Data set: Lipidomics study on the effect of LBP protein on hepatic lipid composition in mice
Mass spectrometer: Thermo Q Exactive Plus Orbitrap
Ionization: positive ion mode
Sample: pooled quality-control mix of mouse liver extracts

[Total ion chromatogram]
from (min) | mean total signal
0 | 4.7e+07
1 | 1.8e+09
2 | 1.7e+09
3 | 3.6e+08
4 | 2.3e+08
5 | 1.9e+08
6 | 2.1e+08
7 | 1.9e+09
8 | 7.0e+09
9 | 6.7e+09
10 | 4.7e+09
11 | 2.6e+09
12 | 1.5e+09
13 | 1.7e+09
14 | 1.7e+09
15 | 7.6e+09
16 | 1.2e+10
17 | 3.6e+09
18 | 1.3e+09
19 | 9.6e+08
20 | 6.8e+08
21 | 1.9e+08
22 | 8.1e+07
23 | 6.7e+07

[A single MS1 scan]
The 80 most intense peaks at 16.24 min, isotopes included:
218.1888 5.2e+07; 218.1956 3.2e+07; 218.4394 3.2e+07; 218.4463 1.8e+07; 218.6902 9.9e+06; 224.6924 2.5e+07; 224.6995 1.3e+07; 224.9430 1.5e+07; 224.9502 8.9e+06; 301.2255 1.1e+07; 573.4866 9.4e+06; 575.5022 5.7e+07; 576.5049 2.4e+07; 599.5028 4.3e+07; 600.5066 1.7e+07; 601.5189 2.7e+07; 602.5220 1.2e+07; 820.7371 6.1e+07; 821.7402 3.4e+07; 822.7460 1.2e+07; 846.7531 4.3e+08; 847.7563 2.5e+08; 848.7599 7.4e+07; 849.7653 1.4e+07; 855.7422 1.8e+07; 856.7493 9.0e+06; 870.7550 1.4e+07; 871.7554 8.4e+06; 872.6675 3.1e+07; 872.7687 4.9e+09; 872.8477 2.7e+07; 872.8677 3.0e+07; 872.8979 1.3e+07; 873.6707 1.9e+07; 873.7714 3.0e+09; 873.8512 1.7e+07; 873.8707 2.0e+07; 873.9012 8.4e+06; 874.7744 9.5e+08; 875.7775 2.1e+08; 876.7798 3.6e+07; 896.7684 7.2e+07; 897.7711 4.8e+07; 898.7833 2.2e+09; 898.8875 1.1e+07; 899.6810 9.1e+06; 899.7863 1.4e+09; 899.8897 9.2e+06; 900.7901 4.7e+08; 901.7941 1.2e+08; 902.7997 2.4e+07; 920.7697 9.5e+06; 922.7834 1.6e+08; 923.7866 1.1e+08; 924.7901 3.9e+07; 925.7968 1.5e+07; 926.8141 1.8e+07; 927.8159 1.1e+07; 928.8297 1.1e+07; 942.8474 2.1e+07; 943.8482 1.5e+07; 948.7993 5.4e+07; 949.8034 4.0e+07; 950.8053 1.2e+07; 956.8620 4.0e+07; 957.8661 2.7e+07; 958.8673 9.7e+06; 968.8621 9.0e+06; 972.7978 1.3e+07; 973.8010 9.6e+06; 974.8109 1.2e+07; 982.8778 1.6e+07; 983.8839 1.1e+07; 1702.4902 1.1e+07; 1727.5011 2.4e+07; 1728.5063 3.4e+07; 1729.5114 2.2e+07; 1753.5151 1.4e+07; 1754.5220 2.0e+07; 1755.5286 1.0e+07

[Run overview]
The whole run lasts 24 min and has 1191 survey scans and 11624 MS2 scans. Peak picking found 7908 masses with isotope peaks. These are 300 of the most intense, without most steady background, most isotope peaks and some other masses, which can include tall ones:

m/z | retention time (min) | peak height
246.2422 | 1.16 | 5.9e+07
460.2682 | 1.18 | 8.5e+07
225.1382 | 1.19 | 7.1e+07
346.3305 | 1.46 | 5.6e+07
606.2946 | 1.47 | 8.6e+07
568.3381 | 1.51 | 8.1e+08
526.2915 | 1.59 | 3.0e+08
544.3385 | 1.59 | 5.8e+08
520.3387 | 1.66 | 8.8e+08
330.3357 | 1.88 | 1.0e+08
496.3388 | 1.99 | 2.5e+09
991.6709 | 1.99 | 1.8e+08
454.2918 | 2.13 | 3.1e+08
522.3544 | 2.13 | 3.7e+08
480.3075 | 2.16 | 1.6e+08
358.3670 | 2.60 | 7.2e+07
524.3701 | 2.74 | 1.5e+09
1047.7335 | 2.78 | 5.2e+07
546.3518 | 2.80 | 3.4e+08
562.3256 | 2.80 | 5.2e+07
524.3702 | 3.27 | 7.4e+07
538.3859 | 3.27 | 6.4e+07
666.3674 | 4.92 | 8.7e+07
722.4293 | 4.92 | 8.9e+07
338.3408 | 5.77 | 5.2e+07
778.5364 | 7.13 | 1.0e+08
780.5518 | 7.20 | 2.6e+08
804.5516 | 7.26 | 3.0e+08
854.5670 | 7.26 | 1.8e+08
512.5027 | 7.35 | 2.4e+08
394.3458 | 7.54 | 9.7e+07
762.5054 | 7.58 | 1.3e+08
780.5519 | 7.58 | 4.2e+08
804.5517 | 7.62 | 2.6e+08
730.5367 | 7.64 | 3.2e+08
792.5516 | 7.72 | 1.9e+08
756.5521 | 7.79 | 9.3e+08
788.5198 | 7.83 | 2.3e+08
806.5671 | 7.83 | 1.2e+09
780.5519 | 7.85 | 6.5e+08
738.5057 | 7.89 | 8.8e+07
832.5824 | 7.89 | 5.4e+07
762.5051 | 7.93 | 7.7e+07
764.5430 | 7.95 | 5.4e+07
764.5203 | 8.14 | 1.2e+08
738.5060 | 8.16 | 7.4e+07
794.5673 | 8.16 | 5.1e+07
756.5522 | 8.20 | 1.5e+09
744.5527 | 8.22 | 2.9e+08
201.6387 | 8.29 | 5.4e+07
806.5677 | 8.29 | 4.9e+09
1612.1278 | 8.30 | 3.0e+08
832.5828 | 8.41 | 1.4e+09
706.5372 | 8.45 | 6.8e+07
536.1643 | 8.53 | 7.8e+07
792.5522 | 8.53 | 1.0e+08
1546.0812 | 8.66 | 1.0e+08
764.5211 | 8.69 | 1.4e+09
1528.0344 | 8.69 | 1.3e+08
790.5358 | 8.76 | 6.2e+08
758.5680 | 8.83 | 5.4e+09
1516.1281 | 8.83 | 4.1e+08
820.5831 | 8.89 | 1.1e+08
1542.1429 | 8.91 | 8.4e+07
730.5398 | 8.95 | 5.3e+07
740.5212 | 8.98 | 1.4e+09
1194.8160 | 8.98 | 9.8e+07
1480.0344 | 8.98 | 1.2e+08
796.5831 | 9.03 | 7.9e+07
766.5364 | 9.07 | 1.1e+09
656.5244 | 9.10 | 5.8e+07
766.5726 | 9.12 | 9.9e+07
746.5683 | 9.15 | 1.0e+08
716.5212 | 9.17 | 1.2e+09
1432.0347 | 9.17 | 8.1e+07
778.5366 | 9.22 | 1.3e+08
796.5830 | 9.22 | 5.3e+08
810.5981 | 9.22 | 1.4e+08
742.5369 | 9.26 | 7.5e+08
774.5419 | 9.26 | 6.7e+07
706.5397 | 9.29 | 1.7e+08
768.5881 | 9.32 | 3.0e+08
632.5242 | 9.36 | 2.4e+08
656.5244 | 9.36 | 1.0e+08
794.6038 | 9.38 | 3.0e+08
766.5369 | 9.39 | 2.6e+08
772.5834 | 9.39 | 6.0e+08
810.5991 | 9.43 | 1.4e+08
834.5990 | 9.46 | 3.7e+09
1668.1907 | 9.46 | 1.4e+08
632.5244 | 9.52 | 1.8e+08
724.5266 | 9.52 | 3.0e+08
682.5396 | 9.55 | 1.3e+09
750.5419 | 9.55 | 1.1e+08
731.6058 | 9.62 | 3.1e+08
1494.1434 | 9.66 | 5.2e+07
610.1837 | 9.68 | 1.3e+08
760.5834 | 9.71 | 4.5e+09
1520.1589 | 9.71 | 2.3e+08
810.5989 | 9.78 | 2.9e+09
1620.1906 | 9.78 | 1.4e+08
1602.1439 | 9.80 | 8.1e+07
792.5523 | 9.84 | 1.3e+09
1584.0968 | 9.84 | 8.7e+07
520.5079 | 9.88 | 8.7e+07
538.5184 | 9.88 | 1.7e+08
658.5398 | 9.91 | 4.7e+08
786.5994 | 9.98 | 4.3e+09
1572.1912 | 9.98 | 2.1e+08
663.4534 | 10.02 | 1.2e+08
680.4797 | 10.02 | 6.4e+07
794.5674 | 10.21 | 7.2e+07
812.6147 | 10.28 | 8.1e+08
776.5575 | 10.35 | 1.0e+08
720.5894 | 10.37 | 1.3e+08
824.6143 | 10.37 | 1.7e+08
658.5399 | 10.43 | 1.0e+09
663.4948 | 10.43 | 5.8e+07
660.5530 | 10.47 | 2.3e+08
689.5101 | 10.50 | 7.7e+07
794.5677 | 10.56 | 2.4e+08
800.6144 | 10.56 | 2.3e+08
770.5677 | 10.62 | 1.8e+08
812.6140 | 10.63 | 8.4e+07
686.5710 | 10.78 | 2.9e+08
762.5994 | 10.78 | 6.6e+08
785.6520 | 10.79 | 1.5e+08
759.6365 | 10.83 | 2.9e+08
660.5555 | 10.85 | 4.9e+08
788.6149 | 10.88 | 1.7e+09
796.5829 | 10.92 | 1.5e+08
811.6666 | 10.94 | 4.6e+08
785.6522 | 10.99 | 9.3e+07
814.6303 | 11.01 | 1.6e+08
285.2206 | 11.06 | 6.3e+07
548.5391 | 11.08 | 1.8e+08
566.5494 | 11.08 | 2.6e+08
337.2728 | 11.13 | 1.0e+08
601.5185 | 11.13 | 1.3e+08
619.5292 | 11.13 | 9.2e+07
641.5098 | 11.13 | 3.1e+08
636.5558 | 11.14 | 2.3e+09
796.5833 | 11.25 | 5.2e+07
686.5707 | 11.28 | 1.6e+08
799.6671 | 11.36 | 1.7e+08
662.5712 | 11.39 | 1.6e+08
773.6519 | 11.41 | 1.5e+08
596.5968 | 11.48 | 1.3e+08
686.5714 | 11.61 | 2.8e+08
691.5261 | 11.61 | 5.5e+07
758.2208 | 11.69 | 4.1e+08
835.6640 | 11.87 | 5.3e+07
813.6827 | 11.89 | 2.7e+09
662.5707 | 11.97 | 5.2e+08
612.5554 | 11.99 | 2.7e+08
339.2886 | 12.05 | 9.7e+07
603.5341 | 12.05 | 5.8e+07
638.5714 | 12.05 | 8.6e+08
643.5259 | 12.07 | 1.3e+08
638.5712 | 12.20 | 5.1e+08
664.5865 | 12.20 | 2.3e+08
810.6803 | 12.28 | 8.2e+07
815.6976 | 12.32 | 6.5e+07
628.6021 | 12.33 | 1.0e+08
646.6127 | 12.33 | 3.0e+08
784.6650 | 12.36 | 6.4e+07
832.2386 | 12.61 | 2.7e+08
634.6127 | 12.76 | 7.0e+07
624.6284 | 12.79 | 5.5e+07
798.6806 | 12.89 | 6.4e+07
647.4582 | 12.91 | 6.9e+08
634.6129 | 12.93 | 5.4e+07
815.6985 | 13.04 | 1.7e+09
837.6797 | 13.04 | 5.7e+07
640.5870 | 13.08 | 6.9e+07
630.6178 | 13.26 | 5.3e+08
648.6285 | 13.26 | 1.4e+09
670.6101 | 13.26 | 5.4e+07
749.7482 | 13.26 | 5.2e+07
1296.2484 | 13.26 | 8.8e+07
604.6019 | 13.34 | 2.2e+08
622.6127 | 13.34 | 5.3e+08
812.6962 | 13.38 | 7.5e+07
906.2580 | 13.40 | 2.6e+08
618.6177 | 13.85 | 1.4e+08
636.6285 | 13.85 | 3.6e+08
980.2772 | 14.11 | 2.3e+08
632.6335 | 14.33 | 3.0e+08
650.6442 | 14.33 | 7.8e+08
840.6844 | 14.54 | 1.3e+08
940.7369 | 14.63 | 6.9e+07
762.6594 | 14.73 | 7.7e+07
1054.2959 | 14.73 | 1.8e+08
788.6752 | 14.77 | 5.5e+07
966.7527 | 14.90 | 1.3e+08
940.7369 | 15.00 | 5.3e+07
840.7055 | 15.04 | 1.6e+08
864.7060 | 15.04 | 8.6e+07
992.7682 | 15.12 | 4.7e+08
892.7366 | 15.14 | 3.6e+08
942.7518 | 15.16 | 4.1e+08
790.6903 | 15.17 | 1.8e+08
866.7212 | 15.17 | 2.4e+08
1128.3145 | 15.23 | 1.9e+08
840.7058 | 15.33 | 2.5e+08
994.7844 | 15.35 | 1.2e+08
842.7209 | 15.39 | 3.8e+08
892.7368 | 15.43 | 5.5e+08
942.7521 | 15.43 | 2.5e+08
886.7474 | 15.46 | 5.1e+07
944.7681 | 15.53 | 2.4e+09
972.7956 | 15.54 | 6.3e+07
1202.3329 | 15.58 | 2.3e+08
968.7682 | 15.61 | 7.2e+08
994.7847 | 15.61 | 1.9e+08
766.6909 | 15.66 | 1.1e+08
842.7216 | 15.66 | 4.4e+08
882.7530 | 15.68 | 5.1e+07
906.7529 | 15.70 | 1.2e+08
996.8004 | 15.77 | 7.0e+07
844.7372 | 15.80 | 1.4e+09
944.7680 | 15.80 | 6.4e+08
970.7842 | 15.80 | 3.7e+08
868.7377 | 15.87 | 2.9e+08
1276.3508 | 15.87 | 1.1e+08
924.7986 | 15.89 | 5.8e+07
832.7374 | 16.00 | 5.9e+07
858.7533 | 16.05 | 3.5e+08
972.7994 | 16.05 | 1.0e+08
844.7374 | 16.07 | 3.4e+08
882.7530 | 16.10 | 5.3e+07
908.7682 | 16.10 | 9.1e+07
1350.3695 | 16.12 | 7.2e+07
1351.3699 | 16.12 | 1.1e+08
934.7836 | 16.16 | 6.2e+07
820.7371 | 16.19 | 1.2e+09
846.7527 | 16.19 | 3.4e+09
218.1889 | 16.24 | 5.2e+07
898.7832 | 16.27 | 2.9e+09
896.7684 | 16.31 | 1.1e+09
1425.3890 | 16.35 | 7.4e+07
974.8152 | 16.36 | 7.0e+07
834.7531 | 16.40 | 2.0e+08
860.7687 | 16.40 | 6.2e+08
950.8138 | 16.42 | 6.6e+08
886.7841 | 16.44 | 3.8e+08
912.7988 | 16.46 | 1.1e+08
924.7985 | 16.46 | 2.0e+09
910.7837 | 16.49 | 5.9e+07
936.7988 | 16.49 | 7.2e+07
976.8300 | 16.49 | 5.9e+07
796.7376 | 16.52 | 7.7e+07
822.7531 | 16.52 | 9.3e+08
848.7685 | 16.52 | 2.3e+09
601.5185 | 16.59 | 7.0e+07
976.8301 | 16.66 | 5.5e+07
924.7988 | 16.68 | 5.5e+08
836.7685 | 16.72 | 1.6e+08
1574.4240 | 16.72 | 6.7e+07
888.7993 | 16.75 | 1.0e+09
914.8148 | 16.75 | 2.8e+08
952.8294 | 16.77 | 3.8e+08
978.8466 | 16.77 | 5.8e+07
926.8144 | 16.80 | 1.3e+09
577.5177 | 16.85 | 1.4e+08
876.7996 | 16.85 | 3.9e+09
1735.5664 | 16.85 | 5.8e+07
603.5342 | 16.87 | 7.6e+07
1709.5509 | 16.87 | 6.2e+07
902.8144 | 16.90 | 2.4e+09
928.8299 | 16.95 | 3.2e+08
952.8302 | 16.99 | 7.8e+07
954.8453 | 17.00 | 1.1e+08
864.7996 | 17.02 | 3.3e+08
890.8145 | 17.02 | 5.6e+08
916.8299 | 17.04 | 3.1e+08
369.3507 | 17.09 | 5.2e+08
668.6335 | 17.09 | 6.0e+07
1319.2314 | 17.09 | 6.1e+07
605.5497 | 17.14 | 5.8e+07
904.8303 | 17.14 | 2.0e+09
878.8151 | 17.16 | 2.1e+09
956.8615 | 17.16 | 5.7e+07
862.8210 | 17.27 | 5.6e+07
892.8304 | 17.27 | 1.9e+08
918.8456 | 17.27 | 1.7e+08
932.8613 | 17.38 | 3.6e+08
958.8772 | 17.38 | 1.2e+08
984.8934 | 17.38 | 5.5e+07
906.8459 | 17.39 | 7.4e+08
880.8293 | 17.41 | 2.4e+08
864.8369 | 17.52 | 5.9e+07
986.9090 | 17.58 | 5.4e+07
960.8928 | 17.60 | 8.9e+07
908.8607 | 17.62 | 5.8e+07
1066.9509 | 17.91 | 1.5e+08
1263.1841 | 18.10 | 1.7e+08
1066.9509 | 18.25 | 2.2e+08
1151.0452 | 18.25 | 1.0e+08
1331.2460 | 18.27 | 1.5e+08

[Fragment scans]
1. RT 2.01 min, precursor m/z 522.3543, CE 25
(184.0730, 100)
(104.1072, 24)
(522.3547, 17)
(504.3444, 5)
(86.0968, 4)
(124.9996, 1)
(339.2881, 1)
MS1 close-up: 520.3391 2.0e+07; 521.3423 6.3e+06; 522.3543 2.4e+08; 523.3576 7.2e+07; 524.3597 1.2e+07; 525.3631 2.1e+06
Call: Lipid: LPC 18:1 (C26H52NO7P, [M+H]+). The chain is known only by its carbons and double bonds.
Peaks: 522.3547 = precursor | 504.3444 = C26H51NO6P+ | 184.0730 = C5H15NO4P+ | 104.1072 = C5H14NO+

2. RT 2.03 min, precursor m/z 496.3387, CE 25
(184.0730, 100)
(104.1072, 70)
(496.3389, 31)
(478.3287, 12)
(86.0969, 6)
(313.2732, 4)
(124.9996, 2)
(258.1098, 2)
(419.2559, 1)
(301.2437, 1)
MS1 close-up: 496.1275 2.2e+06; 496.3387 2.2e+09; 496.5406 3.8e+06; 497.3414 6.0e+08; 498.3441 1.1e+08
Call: lysophosphatidylcholine; LPC 16:0; C24H50NO7P; [M+H]+.
Peaks: 496.3389 = precursor | 478.3287 = C24H49NO6P+ | 184.0730 = C5H15NO4P+ | 104.1072 = C5H14NO+ | 86.0969 = C5H12N+

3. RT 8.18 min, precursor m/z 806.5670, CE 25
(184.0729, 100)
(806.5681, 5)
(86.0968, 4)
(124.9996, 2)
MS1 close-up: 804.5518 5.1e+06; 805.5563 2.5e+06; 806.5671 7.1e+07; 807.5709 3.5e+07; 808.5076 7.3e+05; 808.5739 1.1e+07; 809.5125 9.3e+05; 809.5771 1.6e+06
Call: [M+H]+ of PC 38:6, C46H80NO8P.
Peaks: 806.5681 = precursor | 184.0729 = C5H15NO4P+ | 86.0968 = C5H12N+

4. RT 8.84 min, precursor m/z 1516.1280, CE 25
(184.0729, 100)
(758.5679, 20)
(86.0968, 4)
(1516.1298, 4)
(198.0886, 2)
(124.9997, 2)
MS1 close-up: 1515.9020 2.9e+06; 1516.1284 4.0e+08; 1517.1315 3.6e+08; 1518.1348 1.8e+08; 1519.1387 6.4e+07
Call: [2M+H]+ of PC 34:2, C42H80NO8P. Another ion of the same compound would help confirm this.
Peaks: 1516.1298 = precursor | 184.0729 = C5H15NO4P+

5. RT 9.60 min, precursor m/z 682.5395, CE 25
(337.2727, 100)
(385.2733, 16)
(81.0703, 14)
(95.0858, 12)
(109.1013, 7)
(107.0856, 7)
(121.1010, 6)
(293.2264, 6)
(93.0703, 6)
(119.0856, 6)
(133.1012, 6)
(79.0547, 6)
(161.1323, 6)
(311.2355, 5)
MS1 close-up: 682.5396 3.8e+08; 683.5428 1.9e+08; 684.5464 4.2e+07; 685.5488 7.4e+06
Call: Level 3: DG 18:2_22:6 | C43H68O5 | [M+NH4]+. Chain lengths come from the fragments; sn-positions and double-bond positions are open.
Peaks: 385.2733 = C25H37O3+ | 293.2264 = C22H29+ | 161.1323 = C12H17+ | 133.1012 = C10H13+ | 121.1010 = C9H13+ | 119.0856 = C9H11+ | 109.1013 = C8H13+ | 107.0856 = C8H11+ | 95.0858 = C7H11+ | 93.0703 = C7H9+ | 81.0703 = C6H9+ | 79.0547 = C6H7+

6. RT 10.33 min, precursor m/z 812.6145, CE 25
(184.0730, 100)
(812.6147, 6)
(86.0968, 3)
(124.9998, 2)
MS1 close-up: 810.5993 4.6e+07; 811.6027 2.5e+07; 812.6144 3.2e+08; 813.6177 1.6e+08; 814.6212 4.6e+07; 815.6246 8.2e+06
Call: [M+H]+ of PC 38:3, C46H86NO8P.
Peaks: 812.6147 = precursor | 184.0730 = C5H15NO4P+

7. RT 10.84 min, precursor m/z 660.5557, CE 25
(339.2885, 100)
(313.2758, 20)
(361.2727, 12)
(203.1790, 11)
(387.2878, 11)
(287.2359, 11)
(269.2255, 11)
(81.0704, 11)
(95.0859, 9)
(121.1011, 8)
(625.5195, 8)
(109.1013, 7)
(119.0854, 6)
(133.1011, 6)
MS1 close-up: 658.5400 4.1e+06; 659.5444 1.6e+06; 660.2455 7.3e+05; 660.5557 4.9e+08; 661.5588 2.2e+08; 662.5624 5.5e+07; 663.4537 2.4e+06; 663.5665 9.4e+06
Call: DG 38:5, C41H70O5, [M+NH4]+; diacylglycerol by its class-specific fragments.
Peaks: 625.5195 = C41H69O4+ | 313.2758 = C19H37O3+ | 203.1790 = C15H23+ | 133.1011 = C10H13+ | 121.1011 = C9H13+ | 119.0854 = C9H11+ | 109.1013 = C8H13+ | 95.0859 = C7H11+ | 81.0704 = C6H9+

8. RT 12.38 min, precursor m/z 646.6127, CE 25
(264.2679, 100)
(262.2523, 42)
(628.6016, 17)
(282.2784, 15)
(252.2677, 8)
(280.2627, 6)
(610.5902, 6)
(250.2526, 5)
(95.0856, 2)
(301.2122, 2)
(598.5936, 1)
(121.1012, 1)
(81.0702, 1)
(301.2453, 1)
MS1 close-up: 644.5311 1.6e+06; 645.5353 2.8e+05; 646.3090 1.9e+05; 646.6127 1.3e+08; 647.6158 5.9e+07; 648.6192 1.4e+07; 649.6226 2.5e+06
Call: Lipid: Cer 42:3;O2 (C42H79NO3, [M+H]+).
Peaks: 628.6016 = C42H78NO2+ | 262.2523 = C18H32N+ | 250.2526 = C17H32N+

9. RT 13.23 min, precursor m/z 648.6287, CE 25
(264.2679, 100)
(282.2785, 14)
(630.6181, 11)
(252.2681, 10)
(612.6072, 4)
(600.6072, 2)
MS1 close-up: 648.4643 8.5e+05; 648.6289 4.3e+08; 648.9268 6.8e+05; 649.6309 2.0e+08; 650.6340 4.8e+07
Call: ceramide; Cer 18:1;O2/24:1; C42H81NO3; [M+H]+.
Peaks: 630.6181 = C42H80NO2+ | 612.6072 = C42H78NO+ | 282.2785 = C18H36NO+ | 252.2681 = C17H34N+

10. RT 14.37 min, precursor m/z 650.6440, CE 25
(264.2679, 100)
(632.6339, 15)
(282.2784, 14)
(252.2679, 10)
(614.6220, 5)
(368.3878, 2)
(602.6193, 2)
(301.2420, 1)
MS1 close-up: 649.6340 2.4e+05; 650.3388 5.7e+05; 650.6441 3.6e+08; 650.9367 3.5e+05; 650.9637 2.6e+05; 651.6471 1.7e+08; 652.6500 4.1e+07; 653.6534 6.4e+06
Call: ceramide; Cer 18:1;O2/24:0; C42H83NO3; [M+H]+.
Peaks: 632.6339 = C42H82NO2+

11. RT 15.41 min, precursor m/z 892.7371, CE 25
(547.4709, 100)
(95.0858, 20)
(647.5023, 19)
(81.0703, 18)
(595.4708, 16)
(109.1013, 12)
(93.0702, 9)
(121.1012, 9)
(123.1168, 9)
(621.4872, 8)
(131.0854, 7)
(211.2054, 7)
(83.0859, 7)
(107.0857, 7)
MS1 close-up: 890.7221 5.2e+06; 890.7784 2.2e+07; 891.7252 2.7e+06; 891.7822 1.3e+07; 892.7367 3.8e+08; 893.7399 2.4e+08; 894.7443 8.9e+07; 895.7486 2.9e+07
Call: Level 3: TG 54:8 | C57H94O6 | [M+NH4]+.
Peaks: 647.5023 = C43H67O4+ | 621.4872 = C41H65O4+ | 595.4708 = C39H63O4+ | 547.4709 = C35H63O4+ | 211.2054 = C14H27O+ | 131.0854 = C10H11+ | 123.1168 = C9H15+ | 121.1012 = C9H13+ | 109.1013 = C8H13+ | 107.0857 = C8H11+ | 95.0858 = C7H11+ | 93.0702 = C7H9+ | 83.0859 = C6H11+ | 81.0703 = C6H9+

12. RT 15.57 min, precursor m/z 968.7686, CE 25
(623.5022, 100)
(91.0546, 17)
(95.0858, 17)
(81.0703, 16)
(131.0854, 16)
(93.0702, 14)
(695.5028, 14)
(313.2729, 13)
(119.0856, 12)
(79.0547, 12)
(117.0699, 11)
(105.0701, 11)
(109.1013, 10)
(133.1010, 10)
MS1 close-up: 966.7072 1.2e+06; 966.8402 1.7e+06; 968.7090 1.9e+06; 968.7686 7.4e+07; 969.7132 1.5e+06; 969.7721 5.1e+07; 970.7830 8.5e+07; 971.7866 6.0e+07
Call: Level 3: TG 60:12 | C63H98O6 | [M+NH4]+.
Peaks: 695.5028 = C47H67O4+ | 623.5022 = C41H67O4+ | 133.1010 = C10H13+ | 131.0854 = C10H11+ | 119.0856 = C9H11+ | 117.0699 = C9H9+ | 109.1013 = C8H13+ | 105.0701 = C8H9+ | 95.0858 = C7H11+ | 93.0702 = C7H9+ | 91.0546 = C7H7+ | 81.0703 = C6H9+ | 79.0547 = C6H7+

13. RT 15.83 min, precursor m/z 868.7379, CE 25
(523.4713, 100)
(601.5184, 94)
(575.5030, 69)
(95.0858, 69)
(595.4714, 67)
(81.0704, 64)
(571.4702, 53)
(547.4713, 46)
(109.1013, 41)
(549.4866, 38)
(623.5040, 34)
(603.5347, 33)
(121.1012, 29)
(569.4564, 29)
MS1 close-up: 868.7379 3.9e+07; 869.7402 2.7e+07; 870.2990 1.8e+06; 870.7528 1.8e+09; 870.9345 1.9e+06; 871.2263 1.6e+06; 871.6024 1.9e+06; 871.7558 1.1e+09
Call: Lipid: TG 52:6 (C55H94O6, [M+NH4]+).
Peaks: 623.5040 = C41H67O4+ | 603.5347 = C39H71O4+ | 601.5184 = C39H69O4+ | 595.4714 = C39H63O4+ | 575.5030 = C37H67O4+ | 569.4564 = C37H61O4+ | 549.4866 = C35H65O4+ | 547.4713 = C35H63O4+ | 523.4713 = C33H63O4+ | 121.1012 = C9H13+ | 109.1013 = C8H13+ | 95.0858 = C7H11+ | 81.0704 = C6H9+

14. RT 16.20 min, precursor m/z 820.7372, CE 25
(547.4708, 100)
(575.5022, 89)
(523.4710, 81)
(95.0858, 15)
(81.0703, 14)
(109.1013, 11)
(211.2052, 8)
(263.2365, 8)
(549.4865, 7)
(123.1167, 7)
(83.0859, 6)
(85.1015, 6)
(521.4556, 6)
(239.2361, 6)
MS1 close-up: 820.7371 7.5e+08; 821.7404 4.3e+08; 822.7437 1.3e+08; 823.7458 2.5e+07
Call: Level 3: TG 48:2 | C51H94O6 | [M+NH4]+. Only the total of carbons and double bonds is known.
Peaks: 575.5022 = C37H67O4+ | 523.4710 = C33H63O4+ | 521.4556 = C33H61O4+ | 263.2365 = C18H31O+ | 211.2052 = C14H27O+ | 123.1167 = C9H15+ | 109.1013 = C8H13+ | 95.0858 = C7H11+ | 85.1015 = C6H13+ | 83.0859 = C6H11+ | 81.0703 = C6H9+

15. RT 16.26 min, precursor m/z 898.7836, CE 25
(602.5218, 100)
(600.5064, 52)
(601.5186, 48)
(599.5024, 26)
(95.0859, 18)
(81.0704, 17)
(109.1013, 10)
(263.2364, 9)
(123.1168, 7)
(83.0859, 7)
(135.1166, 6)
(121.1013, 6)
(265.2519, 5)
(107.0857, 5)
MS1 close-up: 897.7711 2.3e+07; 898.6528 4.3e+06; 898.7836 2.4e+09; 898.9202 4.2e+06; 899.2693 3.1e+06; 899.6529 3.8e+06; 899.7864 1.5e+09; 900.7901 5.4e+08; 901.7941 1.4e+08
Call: [M+NH4]+ of TG 54:5, C57H100O6 (rule-based lipid annotation).
Peaks: 601.5186 = C39H69O4+ | 599.5024 = C39H67O4+ | 263.2364 = C18H31O+ | 135.1166 = C10H15+ | 123.1168 = C9H15+ | 121.1013 = C9H13+ | 109.1013 = C8H13+ | 107.0857 = C8H11+ | 95.0859 = C7H11+ | 83.0859 = C6H11+ | 81.0704 = C6H9+

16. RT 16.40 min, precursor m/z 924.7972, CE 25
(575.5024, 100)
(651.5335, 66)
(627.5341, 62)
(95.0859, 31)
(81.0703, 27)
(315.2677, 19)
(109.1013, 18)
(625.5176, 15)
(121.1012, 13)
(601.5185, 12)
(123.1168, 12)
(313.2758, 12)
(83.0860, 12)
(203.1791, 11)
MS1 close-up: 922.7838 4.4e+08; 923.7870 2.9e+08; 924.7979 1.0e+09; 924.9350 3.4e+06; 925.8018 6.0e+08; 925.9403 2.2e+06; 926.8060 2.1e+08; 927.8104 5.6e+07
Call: Lipid: TG 56:6 (C59H102O6, [M+NH4]+). Only the total of carbons and double bonds is known.
Peaks: 651.5335 = C43H71O4+ | 627.5341 = C41H71O4+ | 601.5185 = C39H69O4+ | 575.5024 = C37H67O4+ | 315.2677 = C22H35O+ | 313.2758 = C19H37O3+ | 203.1791 = C15H23+ | 123.1168 = C9H15+ | 121.1012 = C9H13+ | 109.1013 = C8H13+ | 95.0859 = C7H11+ | 83.0860 = C6H11+ | 81.0703 = C6H9+

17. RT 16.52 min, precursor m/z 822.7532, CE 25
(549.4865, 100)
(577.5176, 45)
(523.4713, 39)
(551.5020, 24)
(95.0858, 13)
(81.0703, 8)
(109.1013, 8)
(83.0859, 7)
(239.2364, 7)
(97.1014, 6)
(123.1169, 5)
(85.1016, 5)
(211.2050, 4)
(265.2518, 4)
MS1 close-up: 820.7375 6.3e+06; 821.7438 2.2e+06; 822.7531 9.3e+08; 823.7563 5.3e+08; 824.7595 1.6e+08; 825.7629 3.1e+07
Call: Level 3: TG 48:1 | C51H96O6 | [M+NH4]+. Only the total of carbons and double bonds is known.
Peaks: 549.4865 = C35H65O4+ | 523.4713 = C33H63O4+ | 239.2364 = C16H31O+ | 123.1169 = C9H15+ | 109.1013 = C8H13+ | 97.1014 = C7H13+ | 95.0858 = C7H11+ | 85.1016 = C6H13+ | 83.0859 = C6H11+ | 81.0703 = C6H9+

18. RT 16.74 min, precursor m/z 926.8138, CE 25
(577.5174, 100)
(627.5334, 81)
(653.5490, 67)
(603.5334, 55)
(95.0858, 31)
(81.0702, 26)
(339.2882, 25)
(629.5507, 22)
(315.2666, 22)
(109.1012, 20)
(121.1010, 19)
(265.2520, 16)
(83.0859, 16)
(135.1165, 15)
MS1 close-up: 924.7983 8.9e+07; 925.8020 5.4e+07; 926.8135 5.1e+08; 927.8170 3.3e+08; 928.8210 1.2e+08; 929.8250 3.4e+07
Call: [M+NH4]+ of TG 56:5, C59H104O6 (rule-based lipid annotation).
Peaks: 653.5490 = C43H73O4+ | 629.5507 = C41H73O4+ | 627.5334 = C41H71O4+ | 603.5334 = C39H71O4+ | 265.2520 = C18H33O+ | 135.1165 = C10H15+ | 121.1010 = C9H13+ | 109.1012 = C8H13+ | 95.0858 = C7H11+ | 83.0859 = C6H11+ | 81.0702 = C6H9+

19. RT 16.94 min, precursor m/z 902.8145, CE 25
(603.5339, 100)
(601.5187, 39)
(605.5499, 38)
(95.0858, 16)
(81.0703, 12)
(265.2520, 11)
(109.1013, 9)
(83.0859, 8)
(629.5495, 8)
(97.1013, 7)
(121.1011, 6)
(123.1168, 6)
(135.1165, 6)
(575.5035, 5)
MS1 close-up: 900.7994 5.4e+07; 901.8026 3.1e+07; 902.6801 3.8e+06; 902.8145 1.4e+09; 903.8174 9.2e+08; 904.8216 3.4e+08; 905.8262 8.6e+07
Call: triacylglycerol; TG 54:3; C57H104O6; [M+NH4]+.
Peaks: 629.5495 = C41H73O4+ | 605.5499 = C39H73O4+ | 603.5339 = C39H71O4+ | 601.5187 = C39H69O4+ | 575.5035 = C37H67O4+ | 265.2520 = C18H33O+ | 135.1165 = C10H15+ | 123.1168 = C9H15+ | 121.1011 = C9H13+ | 109.1013 = C8H13+ | 97.1013 = C7H13+ | 95.0858 = C7H11+ | 83.0859 = C6H11+ | 81.0703 = C6H9+

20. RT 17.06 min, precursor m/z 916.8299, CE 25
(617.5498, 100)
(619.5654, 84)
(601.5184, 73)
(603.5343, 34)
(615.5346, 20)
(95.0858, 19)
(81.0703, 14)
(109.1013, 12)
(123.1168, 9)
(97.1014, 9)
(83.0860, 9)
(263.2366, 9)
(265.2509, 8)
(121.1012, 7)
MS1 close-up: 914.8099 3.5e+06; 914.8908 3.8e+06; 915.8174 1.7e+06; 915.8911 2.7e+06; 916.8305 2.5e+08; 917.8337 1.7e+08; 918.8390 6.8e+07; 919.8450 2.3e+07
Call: Lipid: TG 55:3 (C58H106O6, [M+NH4]+). Only the total of carbons and double bonds is known.
Peaks: 619.5654 = C40H75O4+ | 617.5498 = C40H73O4+ | 615.5346 = C40H71O4+ | 603.5343 = C39H71O4+ | 601.5184 = C39H69O4+ | 263.2366 = C18H31O+ | 123.1168 = C9H15+ | 121.1012 = C9H13+ | 109.1013 = C8H13+ | 97.1014 = C7H13+ | 95.0858 = C7H11+ | 83.0860 = C6H11+ | 81.0703 = C6H9+

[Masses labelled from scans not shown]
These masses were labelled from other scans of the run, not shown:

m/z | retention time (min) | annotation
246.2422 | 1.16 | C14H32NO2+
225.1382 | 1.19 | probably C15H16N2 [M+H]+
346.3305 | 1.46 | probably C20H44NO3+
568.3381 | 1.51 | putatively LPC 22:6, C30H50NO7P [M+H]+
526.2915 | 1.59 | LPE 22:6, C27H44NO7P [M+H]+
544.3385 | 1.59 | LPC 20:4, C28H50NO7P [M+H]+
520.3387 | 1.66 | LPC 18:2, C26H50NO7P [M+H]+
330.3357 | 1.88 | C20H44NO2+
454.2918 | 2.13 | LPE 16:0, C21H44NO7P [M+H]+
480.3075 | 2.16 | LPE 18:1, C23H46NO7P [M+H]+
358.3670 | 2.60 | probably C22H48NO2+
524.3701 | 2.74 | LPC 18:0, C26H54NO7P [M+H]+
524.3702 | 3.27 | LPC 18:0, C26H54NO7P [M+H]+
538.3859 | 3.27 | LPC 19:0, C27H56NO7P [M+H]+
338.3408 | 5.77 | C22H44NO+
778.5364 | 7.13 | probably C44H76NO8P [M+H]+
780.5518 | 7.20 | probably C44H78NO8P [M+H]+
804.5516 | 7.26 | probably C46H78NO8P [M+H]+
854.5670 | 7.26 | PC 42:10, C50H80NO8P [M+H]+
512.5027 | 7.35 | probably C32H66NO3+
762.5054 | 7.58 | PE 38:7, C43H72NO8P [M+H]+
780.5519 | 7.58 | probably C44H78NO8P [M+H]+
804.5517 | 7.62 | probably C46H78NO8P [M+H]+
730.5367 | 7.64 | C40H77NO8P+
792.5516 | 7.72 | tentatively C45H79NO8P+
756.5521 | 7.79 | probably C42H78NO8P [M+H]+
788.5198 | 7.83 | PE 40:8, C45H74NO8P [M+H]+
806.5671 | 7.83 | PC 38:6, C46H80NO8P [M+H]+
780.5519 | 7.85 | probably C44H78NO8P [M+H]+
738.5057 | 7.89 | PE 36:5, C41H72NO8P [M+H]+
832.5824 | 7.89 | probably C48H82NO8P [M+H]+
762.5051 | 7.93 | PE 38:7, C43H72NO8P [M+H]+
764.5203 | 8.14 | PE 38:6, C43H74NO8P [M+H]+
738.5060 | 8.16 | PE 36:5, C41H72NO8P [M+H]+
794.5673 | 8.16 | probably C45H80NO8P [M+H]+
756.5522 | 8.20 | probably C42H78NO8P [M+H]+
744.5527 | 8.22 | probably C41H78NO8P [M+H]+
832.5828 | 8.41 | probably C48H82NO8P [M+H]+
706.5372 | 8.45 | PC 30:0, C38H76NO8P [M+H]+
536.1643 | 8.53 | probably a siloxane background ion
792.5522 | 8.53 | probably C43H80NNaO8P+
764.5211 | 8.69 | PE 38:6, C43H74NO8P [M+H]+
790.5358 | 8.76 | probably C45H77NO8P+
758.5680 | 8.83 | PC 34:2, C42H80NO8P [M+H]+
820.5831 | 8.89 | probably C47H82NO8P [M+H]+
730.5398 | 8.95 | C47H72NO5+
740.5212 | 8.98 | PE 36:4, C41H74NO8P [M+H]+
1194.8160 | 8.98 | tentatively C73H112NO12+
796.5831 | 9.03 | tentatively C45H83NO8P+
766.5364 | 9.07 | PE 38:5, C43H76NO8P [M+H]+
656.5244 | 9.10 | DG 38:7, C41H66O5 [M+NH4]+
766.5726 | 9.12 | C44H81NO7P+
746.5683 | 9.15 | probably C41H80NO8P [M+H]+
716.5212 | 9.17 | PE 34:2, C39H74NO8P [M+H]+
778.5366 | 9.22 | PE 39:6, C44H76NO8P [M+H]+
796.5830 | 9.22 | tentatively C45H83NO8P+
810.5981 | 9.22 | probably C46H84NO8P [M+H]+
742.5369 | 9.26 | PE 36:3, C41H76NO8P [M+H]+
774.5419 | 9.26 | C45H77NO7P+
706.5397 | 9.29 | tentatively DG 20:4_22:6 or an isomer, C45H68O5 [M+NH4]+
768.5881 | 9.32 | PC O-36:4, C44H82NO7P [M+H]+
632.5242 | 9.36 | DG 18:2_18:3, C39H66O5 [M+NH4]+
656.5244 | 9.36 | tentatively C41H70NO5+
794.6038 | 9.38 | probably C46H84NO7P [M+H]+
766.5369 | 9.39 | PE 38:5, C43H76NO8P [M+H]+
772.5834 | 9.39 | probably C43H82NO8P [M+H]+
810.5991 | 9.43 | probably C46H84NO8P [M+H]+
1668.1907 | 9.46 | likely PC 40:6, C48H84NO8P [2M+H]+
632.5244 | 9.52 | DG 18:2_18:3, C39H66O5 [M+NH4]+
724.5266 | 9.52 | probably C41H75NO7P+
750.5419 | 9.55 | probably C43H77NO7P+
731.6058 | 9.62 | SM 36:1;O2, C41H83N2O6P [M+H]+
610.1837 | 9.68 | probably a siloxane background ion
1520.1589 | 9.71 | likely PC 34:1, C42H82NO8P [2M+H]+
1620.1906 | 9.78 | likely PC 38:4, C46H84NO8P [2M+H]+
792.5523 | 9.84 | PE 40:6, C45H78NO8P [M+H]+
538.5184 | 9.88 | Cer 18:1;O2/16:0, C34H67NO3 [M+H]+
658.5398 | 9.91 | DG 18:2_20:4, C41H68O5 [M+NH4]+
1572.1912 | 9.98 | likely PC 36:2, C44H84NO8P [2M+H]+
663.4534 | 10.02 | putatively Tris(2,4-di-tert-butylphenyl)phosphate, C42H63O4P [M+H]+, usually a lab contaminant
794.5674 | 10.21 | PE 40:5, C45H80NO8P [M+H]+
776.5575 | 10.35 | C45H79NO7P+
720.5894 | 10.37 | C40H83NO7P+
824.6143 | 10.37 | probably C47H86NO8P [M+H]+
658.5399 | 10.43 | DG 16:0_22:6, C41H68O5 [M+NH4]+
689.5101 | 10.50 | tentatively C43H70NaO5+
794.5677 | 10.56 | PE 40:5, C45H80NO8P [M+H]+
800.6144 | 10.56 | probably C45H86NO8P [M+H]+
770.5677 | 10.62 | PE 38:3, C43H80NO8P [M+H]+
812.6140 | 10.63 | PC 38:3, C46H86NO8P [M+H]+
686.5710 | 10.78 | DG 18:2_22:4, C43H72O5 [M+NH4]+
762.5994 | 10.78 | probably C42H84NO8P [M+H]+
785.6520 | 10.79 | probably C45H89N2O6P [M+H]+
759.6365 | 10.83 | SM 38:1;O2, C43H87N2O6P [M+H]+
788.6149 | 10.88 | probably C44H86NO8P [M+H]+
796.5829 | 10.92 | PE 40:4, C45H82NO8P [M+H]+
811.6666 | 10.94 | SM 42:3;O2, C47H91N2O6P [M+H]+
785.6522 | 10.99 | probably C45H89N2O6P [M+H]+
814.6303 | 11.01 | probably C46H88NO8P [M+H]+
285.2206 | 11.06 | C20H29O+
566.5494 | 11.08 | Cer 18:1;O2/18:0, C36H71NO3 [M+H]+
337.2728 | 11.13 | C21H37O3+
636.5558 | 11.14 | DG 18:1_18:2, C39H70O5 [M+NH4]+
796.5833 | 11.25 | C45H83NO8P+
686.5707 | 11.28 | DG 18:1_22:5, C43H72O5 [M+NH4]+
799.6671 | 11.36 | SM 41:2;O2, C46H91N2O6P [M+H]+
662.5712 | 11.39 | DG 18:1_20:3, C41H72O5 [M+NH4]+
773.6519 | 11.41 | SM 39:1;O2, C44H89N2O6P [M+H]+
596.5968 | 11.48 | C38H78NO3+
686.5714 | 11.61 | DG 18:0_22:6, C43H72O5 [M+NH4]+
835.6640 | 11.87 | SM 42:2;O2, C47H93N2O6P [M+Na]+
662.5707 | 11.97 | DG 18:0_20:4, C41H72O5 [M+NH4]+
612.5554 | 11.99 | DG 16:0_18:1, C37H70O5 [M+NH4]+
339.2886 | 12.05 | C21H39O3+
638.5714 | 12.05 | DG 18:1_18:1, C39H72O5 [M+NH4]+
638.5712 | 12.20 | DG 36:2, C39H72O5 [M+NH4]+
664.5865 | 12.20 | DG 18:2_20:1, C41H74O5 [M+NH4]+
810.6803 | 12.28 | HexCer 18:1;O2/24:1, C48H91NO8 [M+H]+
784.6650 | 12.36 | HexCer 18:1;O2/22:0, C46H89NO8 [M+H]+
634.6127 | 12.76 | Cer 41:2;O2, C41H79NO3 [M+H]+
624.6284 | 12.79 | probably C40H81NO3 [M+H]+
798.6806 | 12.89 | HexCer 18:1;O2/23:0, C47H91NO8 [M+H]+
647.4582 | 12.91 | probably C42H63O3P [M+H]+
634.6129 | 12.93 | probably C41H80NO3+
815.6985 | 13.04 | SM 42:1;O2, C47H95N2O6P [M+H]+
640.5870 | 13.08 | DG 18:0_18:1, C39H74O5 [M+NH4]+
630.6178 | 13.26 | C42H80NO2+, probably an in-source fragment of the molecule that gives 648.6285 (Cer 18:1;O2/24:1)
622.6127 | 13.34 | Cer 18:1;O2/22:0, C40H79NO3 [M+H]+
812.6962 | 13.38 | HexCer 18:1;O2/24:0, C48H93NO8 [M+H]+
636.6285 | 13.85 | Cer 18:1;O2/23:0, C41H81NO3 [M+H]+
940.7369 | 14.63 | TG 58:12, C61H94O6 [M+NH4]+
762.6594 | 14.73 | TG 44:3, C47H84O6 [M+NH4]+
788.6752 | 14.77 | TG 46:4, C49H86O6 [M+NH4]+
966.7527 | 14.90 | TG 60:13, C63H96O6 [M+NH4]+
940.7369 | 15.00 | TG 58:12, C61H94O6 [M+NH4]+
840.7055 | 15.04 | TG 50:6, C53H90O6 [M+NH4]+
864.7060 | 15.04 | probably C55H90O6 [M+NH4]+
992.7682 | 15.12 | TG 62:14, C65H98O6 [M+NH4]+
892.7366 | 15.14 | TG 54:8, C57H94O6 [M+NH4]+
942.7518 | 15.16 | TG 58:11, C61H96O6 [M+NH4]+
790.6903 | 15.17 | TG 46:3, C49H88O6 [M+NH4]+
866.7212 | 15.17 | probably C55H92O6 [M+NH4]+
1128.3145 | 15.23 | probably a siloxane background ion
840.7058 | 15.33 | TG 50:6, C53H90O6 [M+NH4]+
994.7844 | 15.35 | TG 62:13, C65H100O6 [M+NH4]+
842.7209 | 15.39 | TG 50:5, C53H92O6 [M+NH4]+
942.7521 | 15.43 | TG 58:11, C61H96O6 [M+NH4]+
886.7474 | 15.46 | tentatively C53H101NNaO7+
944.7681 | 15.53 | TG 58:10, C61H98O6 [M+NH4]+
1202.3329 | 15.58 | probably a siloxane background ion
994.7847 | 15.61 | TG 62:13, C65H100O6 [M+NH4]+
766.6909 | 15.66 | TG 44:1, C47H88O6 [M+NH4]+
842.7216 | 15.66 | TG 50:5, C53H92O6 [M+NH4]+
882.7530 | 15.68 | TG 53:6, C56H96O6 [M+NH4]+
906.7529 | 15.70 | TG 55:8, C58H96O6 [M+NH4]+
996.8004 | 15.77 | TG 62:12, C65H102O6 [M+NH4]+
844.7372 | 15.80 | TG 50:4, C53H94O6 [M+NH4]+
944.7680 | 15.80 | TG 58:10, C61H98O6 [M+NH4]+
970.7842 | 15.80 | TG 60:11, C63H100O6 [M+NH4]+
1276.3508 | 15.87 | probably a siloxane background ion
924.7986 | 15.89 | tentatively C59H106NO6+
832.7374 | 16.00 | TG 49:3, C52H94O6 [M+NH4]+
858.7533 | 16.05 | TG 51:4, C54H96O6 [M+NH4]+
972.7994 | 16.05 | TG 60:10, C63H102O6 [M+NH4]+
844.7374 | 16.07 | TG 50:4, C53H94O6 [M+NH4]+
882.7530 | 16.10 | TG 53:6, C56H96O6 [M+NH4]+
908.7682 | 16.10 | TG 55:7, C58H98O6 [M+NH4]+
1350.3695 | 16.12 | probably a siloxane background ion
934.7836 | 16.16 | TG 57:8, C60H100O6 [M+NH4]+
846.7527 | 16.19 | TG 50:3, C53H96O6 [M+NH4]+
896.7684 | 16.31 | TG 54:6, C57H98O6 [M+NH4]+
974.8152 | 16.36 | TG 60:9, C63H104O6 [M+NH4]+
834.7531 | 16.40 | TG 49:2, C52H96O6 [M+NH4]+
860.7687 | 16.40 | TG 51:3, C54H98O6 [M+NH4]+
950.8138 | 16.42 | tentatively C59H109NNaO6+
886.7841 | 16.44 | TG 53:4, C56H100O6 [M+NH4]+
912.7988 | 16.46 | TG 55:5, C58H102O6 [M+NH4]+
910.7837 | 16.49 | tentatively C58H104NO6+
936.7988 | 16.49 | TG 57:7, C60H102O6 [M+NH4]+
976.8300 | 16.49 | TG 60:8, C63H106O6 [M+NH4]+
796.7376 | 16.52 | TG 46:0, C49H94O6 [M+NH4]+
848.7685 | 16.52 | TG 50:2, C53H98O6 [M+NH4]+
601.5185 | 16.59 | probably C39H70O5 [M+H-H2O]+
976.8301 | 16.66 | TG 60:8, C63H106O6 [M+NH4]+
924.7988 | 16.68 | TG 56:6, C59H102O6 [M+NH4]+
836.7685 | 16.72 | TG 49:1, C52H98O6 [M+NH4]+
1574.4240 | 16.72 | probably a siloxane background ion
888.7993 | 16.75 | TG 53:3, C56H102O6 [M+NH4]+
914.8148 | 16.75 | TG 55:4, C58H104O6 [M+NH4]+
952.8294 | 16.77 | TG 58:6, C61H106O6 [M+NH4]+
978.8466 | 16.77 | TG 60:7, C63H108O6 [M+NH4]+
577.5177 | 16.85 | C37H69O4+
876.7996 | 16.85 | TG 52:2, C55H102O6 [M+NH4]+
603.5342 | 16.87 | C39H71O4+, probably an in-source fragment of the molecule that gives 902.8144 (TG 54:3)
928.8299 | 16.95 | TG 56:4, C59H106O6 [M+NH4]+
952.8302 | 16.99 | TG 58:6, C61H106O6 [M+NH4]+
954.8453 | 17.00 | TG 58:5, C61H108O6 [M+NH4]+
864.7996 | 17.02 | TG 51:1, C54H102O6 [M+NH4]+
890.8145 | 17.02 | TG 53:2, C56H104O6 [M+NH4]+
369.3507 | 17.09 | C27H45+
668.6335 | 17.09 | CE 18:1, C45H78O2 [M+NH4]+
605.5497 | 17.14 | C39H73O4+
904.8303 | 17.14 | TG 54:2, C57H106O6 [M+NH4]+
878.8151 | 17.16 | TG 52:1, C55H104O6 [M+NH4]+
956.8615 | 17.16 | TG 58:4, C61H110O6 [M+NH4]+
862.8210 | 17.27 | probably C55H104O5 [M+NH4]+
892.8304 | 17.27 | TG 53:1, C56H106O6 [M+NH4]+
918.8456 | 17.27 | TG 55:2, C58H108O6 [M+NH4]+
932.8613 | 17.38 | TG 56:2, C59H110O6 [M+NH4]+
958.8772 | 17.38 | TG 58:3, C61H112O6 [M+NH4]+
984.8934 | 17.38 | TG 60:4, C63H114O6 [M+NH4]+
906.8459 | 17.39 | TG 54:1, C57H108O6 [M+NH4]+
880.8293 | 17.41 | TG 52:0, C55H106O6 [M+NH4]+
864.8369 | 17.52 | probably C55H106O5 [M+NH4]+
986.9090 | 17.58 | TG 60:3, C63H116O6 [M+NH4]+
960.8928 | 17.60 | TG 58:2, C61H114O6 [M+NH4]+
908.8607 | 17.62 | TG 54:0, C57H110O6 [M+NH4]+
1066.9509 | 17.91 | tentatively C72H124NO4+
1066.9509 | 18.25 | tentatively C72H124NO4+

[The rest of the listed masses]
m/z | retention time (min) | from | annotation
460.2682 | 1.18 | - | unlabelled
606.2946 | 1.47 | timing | probably [M+K]+ of the molecule that gives 568.3381 (putatively LPC 22:6)
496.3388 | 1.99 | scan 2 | LPC 16:0, C24H50NO7P [M+H]+
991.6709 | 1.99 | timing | probably [2M+H]+ of the molecule that gives 496.3388 (LPC 16:0)
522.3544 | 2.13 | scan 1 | LPC 18:1, C26H52NO7P [M+H]+
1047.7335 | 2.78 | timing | probably [2M+H]+ of the molecule that gives 524.3701 (LPC 18:0)
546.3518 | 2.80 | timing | probably [M+Na]+ of the molecule that gives 524.3701 (LPC 18:0)
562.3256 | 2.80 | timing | probably [M+K]+ of the molecule that gives 524.3701 (LPC 18:0)
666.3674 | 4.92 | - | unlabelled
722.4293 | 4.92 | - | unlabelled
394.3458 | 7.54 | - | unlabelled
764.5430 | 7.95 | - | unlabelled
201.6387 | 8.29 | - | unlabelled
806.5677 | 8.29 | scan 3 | PC 38:6, C46H80NO8P [M+H]+
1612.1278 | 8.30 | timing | probably [2M+H]+ of the molecule that gives 806.5677 (PC 38:6)
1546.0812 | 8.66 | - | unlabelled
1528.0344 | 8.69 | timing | probably [2M+H]+ of the molecule that gives 764.5211 (PE 38:6)
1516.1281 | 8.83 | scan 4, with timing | probably [2M+H]+ of the molecule that gives 758.5680 (PC 34:2)
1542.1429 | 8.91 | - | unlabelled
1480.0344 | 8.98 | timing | probably [2M+H]+ of the molecule that gives 740.5212 (PE 36:4)
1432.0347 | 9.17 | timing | probably [2M+H]+ of the molecule that gives 716.5212 (PE 34:2)
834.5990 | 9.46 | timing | probably [M+H]+ of the molecule that gives 1668.1907 (likely PC 40:6)
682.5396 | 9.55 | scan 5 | DG 18:2_22:6, C43H68O5 [M+NH4]+
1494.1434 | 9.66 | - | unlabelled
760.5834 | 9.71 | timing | probably [M+H]+ of the molecule that gives 1520.1589 (likely PC 34:1)
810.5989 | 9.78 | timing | probably [M+H]+ of the molecule that gives 1620.1906 (likely PC 38:4)
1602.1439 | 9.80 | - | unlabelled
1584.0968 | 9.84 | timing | probably [2M+H]+ of the molecule that gives 792.5523 (PE 40:6)
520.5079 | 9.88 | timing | probably [M+H-H2O]+ of the molecule that gives 538.5184 (Cer 18:1;O2/16:0)
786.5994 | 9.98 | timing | probably [M+H]+ of the molecule that gives 1572.1912 (likely PC 36:2)
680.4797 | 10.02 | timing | probably [M+NH4]+ of the molecule that gives 663.4534 (putatively Tris(2,4-di-tert-butylphenyl)phosphate), usually a lab contaminant
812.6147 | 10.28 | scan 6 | PC 38:3, C46H86NO8P [M+H]+
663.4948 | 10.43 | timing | probably [M+Na]+ of the molecule that gives 658.5399 (DG 16:0_22:6)
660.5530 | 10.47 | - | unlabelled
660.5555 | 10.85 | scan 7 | DG 38:5, C41H70O5 [M+NH4]+
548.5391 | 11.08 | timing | probably [M+H-H2O]+ of the molecule that gives 566.5494 (Cer 18:1;O2/18:0)
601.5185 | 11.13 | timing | probably [M+H-H2O]+ of the molecule that gives 636.5558 (DG 18:1_18:2)
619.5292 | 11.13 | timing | probably [M+H]+ of the molecule that gives 636.5558 (DG 18:1_18:2)
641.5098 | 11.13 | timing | probably [M+Na]+ of the molecule that gives 636.5558 (DG 18:1_18:2)
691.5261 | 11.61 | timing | probably [M+Na]+ of the molecule that gives 686.5714 (DG 18:0_22:6)
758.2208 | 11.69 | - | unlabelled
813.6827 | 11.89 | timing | probably [M+H]+ of the molecule that gives 835.6640 (SM 42:2;O2)
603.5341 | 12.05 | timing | probably [M+H-H2O]+ of the molecule that gives 638.5714 (DG 18:1_18:1)
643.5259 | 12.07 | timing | probably [M+Na]+ of the molecule that gives 638.5714 (DG 18:1_18:1)
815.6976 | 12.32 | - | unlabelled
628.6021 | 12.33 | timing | probably [M+H-H2O]+ of the molecule that gives 646.6127 (Cer 42:3;O2)
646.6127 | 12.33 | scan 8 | Cer 42:3;O2, C42H79NO3 [M+H]+
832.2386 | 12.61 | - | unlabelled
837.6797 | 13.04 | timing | probably [M+Na]+ of the molecule that gives 815.6985 (SM 42:1;O2)
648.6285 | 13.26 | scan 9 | Cer 18:1;O2/24:1, C42H81NO3 [M+H]+
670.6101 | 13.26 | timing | probably [M+Na]+ of the molecule that gives 648.6285 (Cer 18:1;O2/24:1)
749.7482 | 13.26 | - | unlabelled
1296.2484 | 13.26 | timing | probably [2M+H]+ of the molecule that gives 648.6285 (Cer 18:1;O2/24:1)
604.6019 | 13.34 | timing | probably [M+H-H2O]+ of the molecule that gives 622.6127 (Cer 18:1;O2/22:0)
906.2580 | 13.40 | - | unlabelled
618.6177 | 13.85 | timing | probably [M+H-H2O]+ of the molecule that gives 636.6285 (Cer 18:1;O2/23:0)
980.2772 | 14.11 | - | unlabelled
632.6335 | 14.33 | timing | probably [M+H-H2O]+ of the molecule that gives 650.6442 (Cer 18:1;O2/24:0)
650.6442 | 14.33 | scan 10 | Cer 18:1;O2/24:0, C42H83NO3 [M+H]+
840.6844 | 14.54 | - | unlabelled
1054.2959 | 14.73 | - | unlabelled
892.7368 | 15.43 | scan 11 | TG 54:8, C57H94O6 [M+NH4]+
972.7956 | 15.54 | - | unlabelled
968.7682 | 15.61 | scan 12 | TG 60:12, C63H98O6 [M+NH4]+
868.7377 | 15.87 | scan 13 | TG 52:6, C55H94O6 [M+NH4]+
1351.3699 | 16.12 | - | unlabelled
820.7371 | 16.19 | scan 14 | TG 48:2, C51H94O6 [M+NH4]+
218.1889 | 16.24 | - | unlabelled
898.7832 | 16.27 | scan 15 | TG 54:5, C57H100O6 [M+NH4]+
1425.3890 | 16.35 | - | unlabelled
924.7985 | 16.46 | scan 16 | TG 56:6, C59H102O6 [M+NH4]+
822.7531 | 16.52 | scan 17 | TG 48:1, C51H96O6 [M+NH4]+
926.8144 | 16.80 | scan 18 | TG 56:5, C59H104O6 [M+NH4]+
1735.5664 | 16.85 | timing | probably [2M+NH4]+ of the molecule that gives 876.7996 (TG 52:2)
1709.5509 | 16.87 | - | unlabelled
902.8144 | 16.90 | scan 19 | TG 54:3, C57H104O6 [M+NH4]+
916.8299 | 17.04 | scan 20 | TG 55:3, C58H106O6 [M+NH4]+
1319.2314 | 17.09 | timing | probably [2M+NH4]+ of the molecule that gives 668.6335 (CE 18:1)
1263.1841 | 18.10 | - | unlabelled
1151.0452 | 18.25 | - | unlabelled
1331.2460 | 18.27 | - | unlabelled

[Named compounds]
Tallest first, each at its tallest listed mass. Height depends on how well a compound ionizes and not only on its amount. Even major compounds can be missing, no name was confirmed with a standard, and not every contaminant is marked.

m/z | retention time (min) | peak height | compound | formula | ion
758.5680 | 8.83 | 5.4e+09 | PC 34:2 | C42H80NO8P | [M+H]+
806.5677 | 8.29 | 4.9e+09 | PC 38:6 | C46H80NO8P | [M+H]+
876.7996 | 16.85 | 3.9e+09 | TG 52:2 | C55H102O6 | [M+NH4]+
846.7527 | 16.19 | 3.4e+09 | TG 50:3 | C53H96O6 | [M+NH4]+
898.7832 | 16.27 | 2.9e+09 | TG 54:5 | C57H100O6 | [M+NH4]+
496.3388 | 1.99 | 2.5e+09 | LPC 16:0 | C24H50NO7P | [M+H]+
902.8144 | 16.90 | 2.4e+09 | TG 54:3 | C57H104O6 | [M+NH4]+
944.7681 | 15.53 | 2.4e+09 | TG 58:10 | C61H98O6 | [M+NH4]+
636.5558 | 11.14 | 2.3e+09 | DG 18:1_18:2 | C39H70O5 | [M+NH4]+
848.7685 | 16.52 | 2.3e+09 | TG 50:2 | C53H98O6 | [M+NH4]+
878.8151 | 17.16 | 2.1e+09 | TG 52:1 | C55H104O6 | [M+NH4]+
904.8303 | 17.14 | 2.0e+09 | TG 54:2 | C57H106O6 | [M+NH4]+
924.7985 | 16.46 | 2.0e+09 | TG 56:6 | C59H102O6 | [M+NH4]+
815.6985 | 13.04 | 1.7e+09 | SM 42:1;O2 | C47H95N2O6P | [M+H]+
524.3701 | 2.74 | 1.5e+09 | LPC 18:0 | C26H54NO7P | [M+H]+
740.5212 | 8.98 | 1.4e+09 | PE 36:4 | C41H74NO8P | [M+H]+
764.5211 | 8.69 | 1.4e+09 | PE 38:6 | C43H74NO8P | [M+H]+
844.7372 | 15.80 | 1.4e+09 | TG 50:4 | C53H94O6 | [M+NH4]+
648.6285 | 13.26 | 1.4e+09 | Cer 18:1;O2/24:1 | C42H81NO3 | [M+H]+
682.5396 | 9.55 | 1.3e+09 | DG 18:2_22:6 | C43H68O5 | [M+NH4]+
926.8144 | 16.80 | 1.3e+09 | TG 56:5 | C59H104O6 | [M+NH4]+
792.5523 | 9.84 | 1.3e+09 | PE 40:6 | C45H78NO8P | [M+H]+
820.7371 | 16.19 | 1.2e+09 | TG 48:2 | C51H94O6 | [M+NH4]+
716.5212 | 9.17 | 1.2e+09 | PE 34:2 | C39H74NO8P | [M+H]+
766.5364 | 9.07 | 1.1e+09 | PE 38:5 | C43H76NO8P | [M+H]+
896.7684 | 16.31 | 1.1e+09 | TG 54:6 | C57H98O6 | [M+NH4]+
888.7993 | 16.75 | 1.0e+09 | TG 53:3 | C56H102O6 | [M+NH4]+
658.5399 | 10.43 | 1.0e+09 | DG 16:0_22:6 | C41H68O5 | [M+NH4]+
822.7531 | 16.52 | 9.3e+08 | TG 48:1 | C51H96O6 | [M+NH4]+
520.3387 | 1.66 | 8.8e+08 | LPC 18:2 | C26H50NO7P | [M+H]+
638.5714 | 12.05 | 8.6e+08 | DG 18:1_18:1 | C39H72O5 | [M+NH4]+
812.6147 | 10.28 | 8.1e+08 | PC 38:3 | C46H86NO8P | [M+H]+
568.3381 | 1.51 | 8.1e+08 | putatively LPC 22:6 | C30H50NO7P | [M+H]+
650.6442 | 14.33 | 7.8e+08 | Cer 18:1;O2/24:0 | C42H83NO3 | [M+H]+
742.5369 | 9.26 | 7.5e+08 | PE 36:3 | C41H76NO8P | [M+H]+
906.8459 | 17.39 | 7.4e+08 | TG 54:1 | C57H108O6 | [M+NH4]+
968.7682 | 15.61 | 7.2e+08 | TG 60:12 | C63H98O6 | [M+NH4]+
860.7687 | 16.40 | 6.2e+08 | TG 51:3 | C54H98O6 | [M+NH4]+
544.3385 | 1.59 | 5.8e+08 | LPC 20:4 | C28H50NO7P | [M+H]+
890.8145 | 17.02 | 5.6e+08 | TG 53:2 | C56H104O6 | [M+NH4]+
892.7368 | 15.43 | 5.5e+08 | TG 54:8 | C57H94O6 | [M+NH4]+
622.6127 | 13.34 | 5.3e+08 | Cer 18:1;O2/22:0 | C40H79NO3 | [M+H]+
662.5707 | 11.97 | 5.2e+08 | DG 18:0_20:4 | C41H72O5 | [M+NH4]+
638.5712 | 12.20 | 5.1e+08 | DG 36:2 | C39H72O5 | [M+NH4]+
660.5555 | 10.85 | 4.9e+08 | DG 38:5 | C41H70O5 | [M+NH4]+
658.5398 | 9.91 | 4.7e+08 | DG 18:2_20:4 | C41H68O5 | [M+NH4]+
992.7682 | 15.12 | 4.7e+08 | TG 62:14 | C65H98O6 | [M+NH4]+
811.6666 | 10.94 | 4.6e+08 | SM 42:3;O2 | C47H91N2O6P | [M+H]+
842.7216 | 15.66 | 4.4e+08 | TG 50:5 | C53H92O6 | [M+NH4]+
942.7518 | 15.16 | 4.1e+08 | TG 58:11 | C61H96O6 | [M+NH4]+
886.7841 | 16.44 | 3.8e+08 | TG 53:4 | C56H100O6 | [M+NH4]+
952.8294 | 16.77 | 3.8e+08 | TG 58:6 | C61H106O6 | [M+NH4]+
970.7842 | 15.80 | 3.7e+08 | TG 60:11 | C63H100O6 | [M+NH4]+
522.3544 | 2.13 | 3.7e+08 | LPC 18:1 | C26H52NO7P | [M+H]+
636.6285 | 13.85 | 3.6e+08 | Cer 18:1;O2/23:0 | C41H81NO3 | [M+H]+
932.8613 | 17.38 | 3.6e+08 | TG 56:2 | C59H110O6 | [M+NH4]+
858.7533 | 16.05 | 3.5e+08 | TG 51:4 | C54H96O6 | [M+NH4]+
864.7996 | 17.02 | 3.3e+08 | TG 51:1 | C54H102O6 | [M+NH4]+
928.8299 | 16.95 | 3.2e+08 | TG 56:4 | C59H106O6 | [M+NH4]+
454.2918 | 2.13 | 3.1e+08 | LPE 16:0 | C21H44NO7P | [M+H]+
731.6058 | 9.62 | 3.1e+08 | SM 36:1;O2 | C41H83N2O6P | [M+H]+
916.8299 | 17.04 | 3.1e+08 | TG 55:3 | C58H106O6 | [M+NH4]+
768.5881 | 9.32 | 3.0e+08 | PC O-36:4 | C44H82NO7P | [M+H]+
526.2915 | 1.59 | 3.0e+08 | LPE 22:6 | C27H44NO7P | [M+H]+
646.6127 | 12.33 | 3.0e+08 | Cer 42:3;O2 | C42H79NO3 | [M+H]+
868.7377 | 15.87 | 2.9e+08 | TG 52:6 | C55H94O6 | [M+NH4]+
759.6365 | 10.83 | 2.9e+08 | SM 38:1;O2 | C43H87N2O6P | [M+H]+
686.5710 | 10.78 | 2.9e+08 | DG 18:2_22:4 | C43H72O5 | [M+NH4]+